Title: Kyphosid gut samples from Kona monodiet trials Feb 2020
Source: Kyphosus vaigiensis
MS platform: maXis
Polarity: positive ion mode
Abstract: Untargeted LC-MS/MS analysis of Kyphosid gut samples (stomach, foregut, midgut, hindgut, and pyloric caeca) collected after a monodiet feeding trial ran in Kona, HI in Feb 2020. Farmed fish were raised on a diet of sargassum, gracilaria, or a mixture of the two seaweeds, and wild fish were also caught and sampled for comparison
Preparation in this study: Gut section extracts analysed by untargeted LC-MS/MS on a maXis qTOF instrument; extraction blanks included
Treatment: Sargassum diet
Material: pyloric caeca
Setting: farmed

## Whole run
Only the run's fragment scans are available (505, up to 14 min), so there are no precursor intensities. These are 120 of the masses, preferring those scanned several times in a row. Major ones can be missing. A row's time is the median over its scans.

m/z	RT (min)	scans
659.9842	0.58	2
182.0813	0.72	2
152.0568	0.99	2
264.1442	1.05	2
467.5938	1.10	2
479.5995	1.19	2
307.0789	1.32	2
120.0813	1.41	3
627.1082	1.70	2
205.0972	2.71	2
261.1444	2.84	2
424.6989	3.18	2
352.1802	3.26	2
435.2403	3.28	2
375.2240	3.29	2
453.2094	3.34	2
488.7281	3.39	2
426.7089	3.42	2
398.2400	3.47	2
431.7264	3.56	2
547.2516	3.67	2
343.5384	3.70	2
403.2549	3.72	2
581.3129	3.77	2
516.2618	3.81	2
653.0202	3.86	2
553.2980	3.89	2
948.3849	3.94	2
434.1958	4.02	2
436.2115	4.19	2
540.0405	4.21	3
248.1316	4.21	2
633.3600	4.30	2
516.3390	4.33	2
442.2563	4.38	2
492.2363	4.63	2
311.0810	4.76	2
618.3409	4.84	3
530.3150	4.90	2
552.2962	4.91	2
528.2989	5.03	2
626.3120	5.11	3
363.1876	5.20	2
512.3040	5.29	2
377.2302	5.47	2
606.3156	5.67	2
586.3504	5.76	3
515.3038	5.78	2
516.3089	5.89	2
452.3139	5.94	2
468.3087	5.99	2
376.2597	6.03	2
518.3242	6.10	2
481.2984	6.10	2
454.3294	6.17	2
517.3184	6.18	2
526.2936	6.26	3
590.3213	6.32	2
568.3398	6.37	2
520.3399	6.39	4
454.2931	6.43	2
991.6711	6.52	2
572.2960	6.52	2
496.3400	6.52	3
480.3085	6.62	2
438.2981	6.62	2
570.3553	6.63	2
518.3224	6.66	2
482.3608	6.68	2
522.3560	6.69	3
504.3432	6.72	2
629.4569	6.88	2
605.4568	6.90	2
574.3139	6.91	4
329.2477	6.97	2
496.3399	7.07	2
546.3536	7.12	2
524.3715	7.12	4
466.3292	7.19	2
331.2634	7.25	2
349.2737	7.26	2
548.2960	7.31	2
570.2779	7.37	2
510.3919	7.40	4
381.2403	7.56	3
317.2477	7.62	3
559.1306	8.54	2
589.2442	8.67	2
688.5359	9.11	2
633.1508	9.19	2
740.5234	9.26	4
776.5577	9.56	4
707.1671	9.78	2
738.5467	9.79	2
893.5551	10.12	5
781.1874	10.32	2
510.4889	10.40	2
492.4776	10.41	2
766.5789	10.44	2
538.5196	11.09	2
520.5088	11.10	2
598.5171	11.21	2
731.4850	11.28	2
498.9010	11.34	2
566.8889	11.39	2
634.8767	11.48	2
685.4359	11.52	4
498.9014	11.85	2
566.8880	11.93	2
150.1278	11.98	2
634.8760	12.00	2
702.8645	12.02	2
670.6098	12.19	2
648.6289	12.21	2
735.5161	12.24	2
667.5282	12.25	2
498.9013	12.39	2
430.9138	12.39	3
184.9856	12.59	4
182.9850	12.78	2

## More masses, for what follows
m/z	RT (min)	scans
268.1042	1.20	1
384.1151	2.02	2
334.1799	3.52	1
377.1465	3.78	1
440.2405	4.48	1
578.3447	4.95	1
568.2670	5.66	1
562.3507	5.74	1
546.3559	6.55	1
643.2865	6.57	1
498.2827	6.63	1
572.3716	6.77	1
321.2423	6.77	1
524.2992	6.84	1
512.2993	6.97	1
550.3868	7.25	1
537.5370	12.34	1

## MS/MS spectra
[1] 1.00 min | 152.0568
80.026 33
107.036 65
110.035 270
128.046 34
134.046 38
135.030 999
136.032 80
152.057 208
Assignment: C5H5N5O, seen as [M+H]+. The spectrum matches guanine, Nc1nc(=O)c2[nH]cnc2[nH]1 (MSI level 2). Ambiguous: Isoguanine (Nc1nc(=O)[nH]c2nc[nH]c12) fits too.
Peaks:
110.035 = C4H4N3O+ (loss of CH2N2)
134.046 = C5H4N5+ (loss of H2O)
135.030 = C5H3N4O+ (loss of NH3)
152.057 = C5H6N5O+ (precursor)

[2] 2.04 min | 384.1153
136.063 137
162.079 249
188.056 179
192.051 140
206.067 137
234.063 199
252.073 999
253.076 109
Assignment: Level 2: S-N6-succinyladenosine | C14H17N5O8 | [M+H]+ | O=C(O)CC(Nc1ncnc2c1ncn2C1OC(CO)C(O)C1O)C(=O)O A positional isomer or stereoisomer could give the same spectrum.
Peaks:
136.063 = C5H6N5+ protonated adenine
162.079 = C7H8N5+
234.063 = C9H8N5O3+
252.073 = C9H10N5O4+ from *n1cnc2c(NC(CC(=O)O)C(=O)O)ncnc21

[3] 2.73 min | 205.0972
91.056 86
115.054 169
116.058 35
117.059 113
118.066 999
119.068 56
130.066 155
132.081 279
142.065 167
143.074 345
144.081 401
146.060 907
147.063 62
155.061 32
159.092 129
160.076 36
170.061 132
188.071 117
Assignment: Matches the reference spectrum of Tryptophan. Formula C11H12N2O2, ion [M+H]+, structure NC(Cc1c[nH]c2ccccc12)C(=O)O.
Peaks:
115.054 = C9H7+ (loss of C2H6N2O2)
118.066 = C8H8N+ from *c1c[nH]c2ccccc12
130.066 = C9H8N+ indolylmethyl (quinolinium)
132.081 = C9H10N+ from *Cc1c[nH]c2ccccc12
142.065 = C10H8N+ (loss of CH5NO2)
143.074 = C10H9N+•
144.081 = C10H10N+ (loss of CH3NO2)
146.060 = C9H8NO+ (loss of C2H5NO)
159.092 = C10H11N2+ tryptophan immonium
170.061 = C11H8NO+ (loss of H2O + NH3)
188.071 = C11H10NO2+ (loss of NH3)

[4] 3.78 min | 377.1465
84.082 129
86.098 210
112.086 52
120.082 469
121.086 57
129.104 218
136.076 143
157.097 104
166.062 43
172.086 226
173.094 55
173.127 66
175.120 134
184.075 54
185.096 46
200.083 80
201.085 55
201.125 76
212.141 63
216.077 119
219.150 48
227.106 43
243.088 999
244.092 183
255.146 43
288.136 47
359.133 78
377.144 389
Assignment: [M+H]+ of C17H20N4O6, probably Riboflavin, Cc1cc2nc3c(=O)[nH]c(=O)nc-3n(CC(O)C(O)C(O)CO)c2cc1C. (p = 0.84).
Peaks:
120.082 = C8H10N+
136.076 = C8H10NO+
157.097 = C7H13N2O2+
166.062 = C7H8N3O2+
175.120 = C6H15N4O2+
185.096 = C13H13O+
200.083 = C11H10N3O+
201.125 = C9H17N2O3+
216.077 = C11H10N3O2+
219.150 = C13H19N2O+
288.136 = C15H18N3O3+ (loss of C2H3NO3)
377.144 = C17H21N4O6+ (precursor)
Ranked candidates for C17H20N4O6 [M+H]+:
Riboflavin, Cc1cc2nc3c(=O)[nH]c(=O)nc-3n(CC(O)C(O)C(O)CO)c2cc1C: 84%
other: 16%

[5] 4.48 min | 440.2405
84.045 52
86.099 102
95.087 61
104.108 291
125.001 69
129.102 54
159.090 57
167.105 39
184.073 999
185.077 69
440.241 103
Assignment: Lipid PC 11:0 (C19H38NO8P, [M+H]+); chains and positions are not fixed. (p = 0.95).
Peaks:
84.045 = C4H6NO+
104.108 = C5H14NO+
184.073 = C5H15NO4P+
440.241 = C19H39NO8P+ (precursor)

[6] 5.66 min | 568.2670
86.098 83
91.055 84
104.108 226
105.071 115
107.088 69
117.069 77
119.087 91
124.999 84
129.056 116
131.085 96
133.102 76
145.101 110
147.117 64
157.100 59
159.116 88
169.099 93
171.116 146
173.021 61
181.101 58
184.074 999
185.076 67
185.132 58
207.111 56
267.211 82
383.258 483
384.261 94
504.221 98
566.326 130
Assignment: A weak lead: PS 22:5, C28H44NO10P, [M+H-H2O]+. (p = 0.56).
Peaks:
91.055 = C7H7+
104.108 = C5H14NO+
117.069 = C9H9+
119.087 = C9H11+
124.999 = C2H6O4P+
129.056 = C6H9O3+
131.085 = C10H11+
133.102 = C10H13+
145.101 = C11H13+
147.117 = C11H15+
169.099 = C6H18O3P+
171.116 = C13H15+
173.021 = C3H10O6P+
181.101 = C14H13+
184.074 = C5H15NO4P+
267.211 = C20H27+

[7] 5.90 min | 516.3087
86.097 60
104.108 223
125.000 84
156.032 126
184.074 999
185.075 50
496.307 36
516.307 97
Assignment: Lipid: LPC 18:4 (C26H46NO7P, [M+H]+).
Peaks:
86.097 = C5H12N+
104.108 = C5H14NO+
125.000 = C2H6O4P+
184.074 = C5H15NO4P+
516.307 = C26H47NO7P+ (precursor)

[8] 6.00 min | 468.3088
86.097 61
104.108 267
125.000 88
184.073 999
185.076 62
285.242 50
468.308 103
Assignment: lysophosphatidylcholine; LPC 14:0; C22H46NO7P; [M+H]+.
Peaks:
86.097 = C5H12N+
104.108 = C5H14NO+
125.000 = C2H6O4P+
184.073 = C5H15NO4P+
285.242 = C17H33O3+
468.308 = C22H47NO7P+ (precursor)

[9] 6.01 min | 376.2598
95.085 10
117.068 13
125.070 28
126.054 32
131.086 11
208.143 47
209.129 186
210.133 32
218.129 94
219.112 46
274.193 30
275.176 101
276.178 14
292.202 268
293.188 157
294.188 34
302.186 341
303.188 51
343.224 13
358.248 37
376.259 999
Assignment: [M+H]+ of C21H33N3O3, probably CC(C)(C)C(=O)Nc1cc(NC(=O)C(C)(C)C)cc(NC(=O)C(C)(C)C)c1. (p = 0.70).
Peaks:
125.070 = C6H9N2O+
209.129 = C11H17N2O2+
218.129 = C12H16N3O+
274.193 = C16H24N3O+
275.176 = C16H23N2O2+ from *c1cc(NC(=O)C(C)(C)C)cc(NC(=O)C(C)(C)C)c1
293.188 = C19H23N3+•
302.186 = C17H24N3O2+ (loss of C4H10O)
376.259 = C21H34N3O3+ (precursor)
Ranked candidates for C21H33N3O3 [M+H]+:
CC(C)(C)C(=O)Nc1cc(NC(=O)C(C)(C)C)cc(NC(=O)C(C)(C)C)c1: 70%
other: 30%

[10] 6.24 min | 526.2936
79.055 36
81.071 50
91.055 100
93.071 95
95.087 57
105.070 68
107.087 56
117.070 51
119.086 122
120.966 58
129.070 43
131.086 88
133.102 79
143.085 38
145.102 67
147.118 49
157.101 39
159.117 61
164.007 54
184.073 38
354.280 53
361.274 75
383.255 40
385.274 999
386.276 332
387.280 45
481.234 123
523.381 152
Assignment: Lipid: LPE 22:6 (C27H44NO7P, [M+H]+).
Peaks:
91.055 = C7H7+
93.071 = C7H9+
95.087 = C7H11+
105.070 = C8H9+
107.087 = C8H11+
117.070 = C9H9+
119.086 = C9H11+
129.070 = C10H9+
131.086 = C10H11+
133.102 = C10H13+
145.102 = C11H13+
147.118 = C11H15+
159.117 = C12H15+
354.280 = C24H36NO+
361.274 = C23H37O3+
383.255 = C18H40O6P+
385.274 = C25H37O3+

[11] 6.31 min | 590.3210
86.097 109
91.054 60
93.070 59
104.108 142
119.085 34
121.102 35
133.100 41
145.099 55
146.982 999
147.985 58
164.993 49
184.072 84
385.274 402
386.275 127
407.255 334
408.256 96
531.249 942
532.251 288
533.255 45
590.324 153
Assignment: A weak lead: LPC 22:6, C30H50NO7P, [M+Na]+. (p = 0.67).
Peaks:
86.097 = C5H12N+
91.054 = C7H7+
93.070 = C7H9+
104.108 = C5H14NO+
146.982 = C2H5NaO4P+
164.993 = C2H7NaO5P+
407.255 = C18H41NaO6P+
531.249 = C27H41NaO7P+ (loss of C3H9N)
590.324 = C30H50NNaO7P+ (precursor)

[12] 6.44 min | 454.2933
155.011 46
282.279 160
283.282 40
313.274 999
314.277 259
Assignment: [M+H]+ of LPE 16:0, C21H44NO7P (rule-based lipid annotation).
Peaks:
155.011 = C3H8O5P+
282.279 = C18H36NO+
313.274 = C19H37O3+

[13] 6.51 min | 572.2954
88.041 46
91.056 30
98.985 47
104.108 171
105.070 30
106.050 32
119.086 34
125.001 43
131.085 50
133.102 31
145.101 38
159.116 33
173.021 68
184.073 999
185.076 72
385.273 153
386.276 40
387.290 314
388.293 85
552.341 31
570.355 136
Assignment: A weak lead: LPS 22:5, C28H46NO9P, [M+H]+. (p = 0.54).
Peaks:
98.985 = H4O4P+
104.108 = C5H14NO+
125.001 = C2H6O4P+
131.085 = C10H11+
173.021 = C3H10O6P+
184.073 = C5H15NO4P+
385.273 = C18H42O6P+
387.290 = C25H39O3+

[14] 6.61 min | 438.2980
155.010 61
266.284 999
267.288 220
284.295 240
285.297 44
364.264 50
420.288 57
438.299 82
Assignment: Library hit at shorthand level: LPE O-16:1 | C21H44NO6P | [M+H]+.
Peaks:
155.010 = C3H8O5P+
266.284 = C18H36N+
284.295 = C18H38NO+
420.288 = C21H43NO5P+ (loss of H2O)
438.299 = C21H45NO6P+ (precursor)

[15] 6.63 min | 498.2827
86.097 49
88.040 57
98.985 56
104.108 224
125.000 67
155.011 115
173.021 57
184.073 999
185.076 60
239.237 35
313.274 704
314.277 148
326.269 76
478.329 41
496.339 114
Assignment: A weak lead: LPS 16:0, C22H44NO9P, [M+H]+. (p = 0.68).
Peaks:
86.097 = C5H12N+
88.040 = C3H6NO2+
98.985 = H4O4P+
104.108 = C5H14NO+
125.000 = C2H6O4P+
155.011 = C3H8O5P+
173.021 = C3H10O6P+
184.073 = C5H15NO4P+
313.274 = C19H37O3+

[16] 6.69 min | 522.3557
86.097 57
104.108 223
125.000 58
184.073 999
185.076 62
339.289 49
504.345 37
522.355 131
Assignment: Level 3: LPC 18:1 | C26H52NO7P | [M+H]+.
Peaks:
86.097 = C5H12N+
104.108 = C5H14NO+
125.000 = C2H6O4P+
184.073 = C5H15NO4P+
339.289 = C21H39O3+
522.355 = C26H53NO7P+ (precursor)

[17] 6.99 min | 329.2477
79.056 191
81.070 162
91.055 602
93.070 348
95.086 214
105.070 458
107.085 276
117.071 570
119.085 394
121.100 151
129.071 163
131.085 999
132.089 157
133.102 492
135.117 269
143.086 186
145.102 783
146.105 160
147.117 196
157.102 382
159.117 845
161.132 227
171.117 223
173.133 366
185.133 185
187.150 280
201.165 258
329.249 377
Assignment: [M+H]+ of C22H32O2. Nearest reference: FA 22:6; the fit is partial.
Peaks:
81.070 = C6H9+
91.055 = C7H7+
93.070 = C7H9+
95.086 = C7H11+
105.070 = C8H9+
107.085 = C8H11+
117.071 = C9H9+
119.085 = C9H11+
129.071 = C10H9+
131.085 = C10H11+
133.102 = C10H13+
135.117 = C10H15+
143.086 = C11H11+
145.102 = C11H13+
147.117 = C11H15+
157.102 = C12H13+
159.117 = C12H15+
171.117 = C13H15+
173.133 = C13H17+
185.133 = C14H17+
187.150 = C14H19+
201.165 = C15H21+
329.249 = C22H33O2+ (precursor)

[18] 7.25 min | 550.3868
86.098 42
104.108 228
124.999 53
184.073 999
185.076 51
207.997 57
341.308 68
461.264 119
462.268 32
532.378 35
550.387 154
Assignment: LPC 20:1, C28H56NO7P, [M+H]+; lysophosphatidylcholine by its class-specific fragments.
Peaks:
104.108 = C5H14NO+
184.073 = C5H15NO4P+
550.387 = C28H57NO7P+ (precursor)

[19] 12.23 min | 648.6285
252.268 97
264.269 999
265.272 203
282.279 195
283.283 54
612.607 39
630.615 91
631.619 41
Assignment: Lipid: Cer 18:1;O2/24:1 (C42H81NO3, [M+H]+). Double-bond positions are not determined.
Peaks:
264.269 = C18H34N+

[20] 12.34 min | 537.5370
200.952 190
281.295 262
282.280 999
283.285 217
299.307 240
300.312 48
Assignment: Tentatively N-[2-(hexadecanoylamino)ethyl]hexadecanamide, CCCCCCCCCCCCCCCC(=O)NCCNC(=O)CCCCCCCCCCCCCCC or a related isomer (C34H68N2O2, [M+H]+). (p = 0.68).
Peaks:
282.280 = C18H36NO+
299.307 = C18H39N2O+

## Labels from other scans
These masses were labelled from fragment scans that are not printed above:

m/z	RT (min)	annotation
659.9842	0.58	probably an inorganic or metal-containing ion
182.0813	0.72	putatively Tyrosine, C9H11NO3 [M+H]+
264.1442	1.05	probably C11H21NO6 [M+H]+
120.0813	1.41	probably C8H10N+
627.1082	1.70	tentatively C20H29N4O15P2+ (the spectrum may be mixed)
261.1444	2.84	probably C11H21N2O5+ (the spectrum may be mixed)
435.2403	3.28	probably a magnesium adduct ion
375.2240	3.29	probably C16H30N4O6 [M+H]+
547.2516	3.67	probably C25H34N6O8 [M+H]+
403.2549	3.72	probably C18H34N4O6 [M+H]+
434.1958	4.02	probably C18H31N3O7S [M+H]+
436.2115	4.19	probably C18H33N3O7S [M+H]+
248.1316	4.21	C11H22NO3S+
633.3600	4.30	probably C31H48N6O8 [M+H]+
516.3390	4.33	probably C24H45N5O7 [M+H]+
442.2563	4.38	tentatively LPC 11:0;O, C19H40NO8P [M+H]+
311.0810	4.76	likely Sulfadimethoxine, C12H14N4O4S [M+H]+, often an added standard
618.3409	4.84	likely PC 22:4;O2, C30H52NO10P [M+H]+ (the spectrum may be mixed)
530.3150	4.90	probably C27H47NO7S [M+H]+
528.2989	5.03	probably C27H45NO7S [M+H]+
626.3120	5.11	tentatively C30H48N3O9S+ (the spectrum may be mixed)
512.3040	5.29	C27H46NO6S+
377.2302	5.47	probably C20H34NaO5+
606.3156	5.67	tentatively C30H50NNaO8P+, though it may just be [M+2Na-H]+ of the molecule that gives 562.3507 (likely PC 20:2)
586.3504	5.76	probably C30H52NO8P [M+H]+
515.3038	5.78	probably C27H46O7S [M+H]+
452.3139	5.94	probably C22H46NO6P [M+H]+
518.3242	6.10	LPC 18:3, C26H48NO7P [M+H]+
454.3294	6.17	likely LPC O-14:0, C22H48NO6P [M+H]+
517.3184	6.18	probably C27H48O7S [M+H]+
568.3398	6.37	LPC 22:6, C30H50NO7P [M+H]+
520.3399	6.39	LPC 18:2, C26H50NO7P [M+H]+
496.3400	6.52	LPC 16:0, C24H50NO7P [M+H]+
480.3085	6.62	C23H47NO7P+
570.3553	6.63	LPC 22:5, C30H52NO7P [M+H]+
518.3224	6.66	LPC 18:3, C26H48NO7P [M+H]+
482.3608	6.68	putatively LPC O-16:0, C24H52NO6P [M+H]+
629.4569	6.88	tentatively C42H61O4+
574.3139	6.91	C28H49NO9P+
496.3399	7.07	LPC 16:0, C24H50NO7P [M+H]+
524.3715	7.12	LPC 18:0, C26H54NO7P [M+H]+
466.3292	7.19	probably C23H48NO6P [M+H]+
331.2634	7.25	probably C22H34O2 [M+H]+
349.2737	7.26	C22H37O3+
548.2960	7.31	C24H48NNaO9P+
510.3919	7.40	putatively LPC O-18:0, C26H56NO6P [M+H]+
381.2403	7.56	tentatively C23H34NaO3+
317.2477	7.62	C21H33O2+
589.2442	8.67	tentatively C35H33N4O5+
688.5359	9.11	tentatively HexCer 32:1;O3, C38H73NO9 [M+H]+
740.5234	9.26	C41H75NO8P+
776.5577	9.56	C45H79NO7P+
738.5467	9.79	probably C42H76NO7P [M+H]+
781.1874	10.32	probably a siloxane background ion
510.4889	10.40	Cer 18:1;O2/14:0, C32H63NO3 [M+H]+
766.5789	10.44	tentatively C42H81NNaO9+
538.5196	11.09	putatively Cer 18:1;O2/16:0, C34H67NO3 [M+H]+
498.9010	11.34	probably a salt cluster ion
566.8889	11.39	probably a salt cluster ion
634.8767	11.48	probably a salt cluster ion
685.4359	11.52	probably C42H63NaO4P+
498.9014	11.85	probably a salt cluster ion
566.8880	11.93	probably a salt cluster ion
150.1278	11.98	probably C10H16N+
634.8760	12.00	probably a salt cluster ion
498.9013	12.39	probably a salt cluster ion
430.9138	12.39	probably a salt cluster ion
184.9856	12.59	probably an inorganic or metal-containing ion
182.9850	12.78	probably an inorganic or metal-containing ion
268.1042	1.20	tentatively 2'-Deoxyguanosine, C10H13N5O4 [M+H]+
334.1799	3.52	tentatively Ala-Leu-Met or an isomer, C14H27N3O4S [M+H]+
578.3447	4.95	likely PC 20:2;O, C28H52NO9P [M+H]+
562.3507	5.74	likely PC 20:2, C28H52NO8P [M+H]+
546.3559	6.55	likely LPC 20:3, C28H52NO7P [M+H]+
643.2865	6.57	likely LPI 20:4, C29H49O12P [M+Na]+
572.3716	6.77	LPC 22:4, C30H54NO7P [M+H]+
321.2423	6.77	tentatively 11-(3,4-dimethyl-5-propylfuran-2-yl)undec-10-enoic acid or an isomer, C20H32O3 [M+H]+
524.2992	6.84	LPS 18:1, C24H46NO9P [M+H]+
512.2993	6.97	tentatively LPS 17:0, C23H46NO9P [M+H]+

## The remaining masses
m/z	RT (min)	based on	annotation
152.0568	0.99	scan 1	putatively guanine or an isomer, C5H5N5O [M+H]+
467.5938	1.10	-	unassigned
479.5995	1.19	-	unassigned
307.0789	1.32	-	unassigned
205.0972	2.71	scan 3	putatively Tryptophan, C11H12N2O2 [M+H]+
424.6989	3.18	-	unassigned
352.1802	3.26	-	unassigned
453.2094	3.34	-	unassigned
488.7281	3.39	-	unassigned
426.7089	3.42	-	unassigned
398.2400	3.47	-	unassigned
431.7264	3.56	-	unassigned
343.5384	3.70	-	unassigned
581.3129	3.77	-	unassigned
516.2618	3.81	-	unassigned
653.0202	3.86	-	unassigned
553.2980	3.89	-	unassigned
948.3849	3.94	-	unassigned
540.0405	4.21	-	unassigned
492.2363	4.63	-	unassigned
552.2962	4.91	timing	probably [M+Na]+ of the molecule that gives 530.3150 (C27H47NO7S)
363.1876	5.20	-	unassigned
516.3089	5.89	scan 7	LPC 18:4, C26H46NO7P [M+H]+
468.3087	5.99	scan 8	LPC 14:0, C22H46NO7P [M+H]+
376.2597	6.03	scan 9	likely CC(C)(C)C(=O)Nc1cc(NC(=O)C(C)(C)C)cc(NC(=O)C(C)(C)C)c1, C21H33N3O3 [M+H]+, usually a lab contaminant
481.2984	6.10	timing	probably [M+H-2H2O]+ of the molecule that gives 517.3184 (C27H48O7S)
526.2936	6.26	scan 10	LPE 22:6, C27H44NO7P [M+H]+
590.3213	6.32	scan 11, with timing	probably [M+Na]+ of the molecule that gives 568.3398 (LPC 22:6)
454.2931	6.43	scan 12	LPE 16:0, C21H44NO7P [M+H]+
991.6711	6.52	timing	probably [2M+H]+ of the molecule that gives 496.3400 (LPC 16:0)
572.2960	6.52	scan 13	tentatively LPS 22:5, C28H46NO9P [M+H]+
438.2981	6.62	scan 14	putatively LPE O-16:1, C21H44NO6P [M+H]+
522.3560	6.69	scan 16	LPC 18:1, C26H52NO7P [M+H]+
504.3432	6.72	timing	probably [M+Na]+ of the molecule that gives 482.3608 (putatively LPC O-16:0)
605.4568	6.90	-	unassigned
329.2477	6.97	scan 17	tentatively FA 22:6 or an isomer, C22H32O2 [M+H]+
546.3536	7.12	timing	probably [M+Na]+ of the molecule that gives 524.3715 (LPC 18:0)
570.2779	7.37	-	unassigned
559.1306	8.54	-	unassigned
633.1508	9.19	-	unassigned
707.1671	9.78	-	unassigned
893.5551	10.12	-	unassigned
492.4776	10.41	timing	probably [M+H-H2O]+ of the molecule that gives 510.4889 (Cer 18:1;O2/14:0)
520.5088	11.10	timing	probably [M+H-H2O]+ of the molecule that gives 538.5196 (putatively Cer 18:1;O2/16:0)
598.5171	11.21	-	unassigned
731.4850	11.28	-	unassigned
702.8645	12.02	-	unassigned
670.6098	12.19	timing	probably [M+Na]+ of the molecule that gives 648.6289 (Cer 18:1;O2/24:1)
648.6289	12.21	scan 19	Cer 18:1;O2/24:1, C42H81NO3 [M+H]+
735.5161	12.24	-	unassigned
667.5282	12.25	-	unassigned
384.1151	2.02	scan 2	putatively S-N6-succinyladenosine, C14H17N5O8 [M+H]+
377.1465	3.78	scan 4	likely Riboflavin, C17H20N4O6 [M+H]+
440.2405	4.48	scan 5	PC 11:0, C19H38NO8P [M+H]+
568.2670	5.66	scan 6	tentatively PS 22:5, C28H44NO10P [M+H-H2O]+
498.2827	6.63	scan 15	tentatively LPS 16:0, C22H44NO9P [M+H]+
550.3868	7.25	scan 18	LPC 20:1, C28H56NO7P [M+H]+
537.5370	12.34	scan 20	tentatively N-[2-(hexadecanoylamino)ethyl]hexadecanamide or an isomer, C34H68N2O2 [M+H]+, usually a lab contaminant

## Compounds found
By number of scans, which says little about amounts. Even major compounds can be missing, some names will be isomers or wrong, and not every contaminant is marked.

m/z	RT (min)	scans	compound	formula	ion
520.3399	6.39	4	LPC 18:2	C26H50NO7P	[M+H]+
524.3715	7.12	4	LPC 18:0	C26H54NO7P	[M+H]+
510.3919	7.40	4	putatively LPC O-18:0	C26H56NO6P	[M+H]+
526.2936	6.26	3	LPE 22:6	C27H44NO7P	[M+H]+
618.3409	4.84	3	likely PC 22:4;O2 (the spectrum may be mixed)	C30H52NO10P	[M+H]+
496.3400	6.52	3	LPC 16:0	C24H50NO7P	[M+H]+
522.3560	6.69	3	LPC 18:1	C26H52NO7P	[M+H]+
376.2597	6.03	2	likely CC(C)(C)C(=O)Nc1cc(NC(=O)C(C)(C)C)cc(NC(=O)C(C)(C)C)c1, usually a lab contaminant	C21H33N3O3	[M+H]+
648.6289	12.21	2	Cer 18:1;O2/24:1	C42H81NO3	[M+H]+
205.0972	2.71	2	putatively Tryptophan	C11H12N2O2	[M+H]+
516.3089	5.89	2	LPC 18:4	C26H46NO7P	[M+H]+
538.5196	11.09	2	putatively Cer 18:1;O2/16:0	C34H67NO3	[M+H]+
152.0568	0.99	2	putatively guanine or an isomer	C5H5N5O	[M+H]+
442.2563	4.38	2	tentatively LPC 11:0;O	C19H40NO8P	[M+H]+
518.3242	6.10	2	LPC 18:3	C26H48NO7P	[M+H]+
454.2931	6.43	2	LPE 16:0	C21H44NO7P	[M+H]+
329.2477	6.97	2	tentatively FA 22:6 or an isomer	C22H32O2	[M+H]+
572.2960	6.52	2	tentatively LPS 22:5	C28H46NO9P	[M+H]+
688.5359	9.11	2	tentatively HexCer 32:1;O3	C38H73NO9	[M+H]+
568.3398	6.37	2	LPC 22:6	C30H50NO7P	[M+H]+
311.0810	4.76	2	likely Sulfadimethoxine, often an added standard	C12H14N4O4S	[M+H]+
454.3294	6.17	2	likely LPC O-14:0	C22H48NO6P	[M+H]+
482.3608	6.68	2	putatively LPC O-16:0	C24H52NO6P	[M+H]+
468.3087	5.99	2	LPC 14:0	C22H46NO7P	[M+H]+
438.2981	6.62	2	putatively LPE O-16:1	C21H44NO6P	[M+H]+
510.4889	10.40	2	Cer 18:1;O2/14:0	C32H63NO3	[M+H]+
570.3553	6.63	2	LPC 22:5	C30H52NO7P	[M+H]+
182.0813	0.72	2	putatively Tyrosine	C9H11NO3	[M+H]+
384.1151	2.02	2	putatively S-N6-succinyladenosine	C14H17N5O8	[M+H]+
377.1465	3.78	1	likely Riboflavin	C17H20N4O6	[M+H]+
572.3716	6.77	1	LPC 22:4	C30H54NO7P	[M+H]+
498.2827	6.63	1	tentatively LPS 16:0	C22H44NO9P	[M+H]+
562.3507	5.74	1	likely PC 20:2	C28H52NO8P	[M+H]+
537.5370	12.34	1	tentatively N-[2-(hexadecanoylamino)ethyl]hexadecanamide or an isomer, usually a lab contaminant	C34H68N2O2	[M+H]+
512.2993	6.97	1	tentatively LPS 17:0	C23H46NO9P	[M+H]+
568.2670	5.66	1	tentatively PS 22:5	C28H44NO10P	[M+H-H2O]+
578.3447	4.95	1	likely PC 20:2;O	C28H52NO9P	[M+H]+
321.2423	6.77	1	tentatively 11-(3,4-dimethyl-5-propylfuran-2-yl)undec-10-enoic acid or an isomer	C20H32O3	[M+H]+
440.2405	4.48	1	PC 11:0	C19H38NO8P	[M+H]+
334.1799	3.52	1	tentatively Ala-Leu-Met or an isomer	C14H27N3O4S	[M+H]+
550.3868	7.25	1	LPC 20:1	C28H56NO7P	[M+H]+
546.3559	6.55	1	likely LPC 20:3	C28H52NO7P	[M+H]+
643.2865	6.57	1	likely LPI 20:4	C29H49O12P	[M+Na]+
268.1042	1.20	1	tentatively 2'-Deoxyguanosine	C10H13N5O4	[M+H]+
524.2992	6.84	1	LPS 18:1	C24H46NO9P	[M+H]+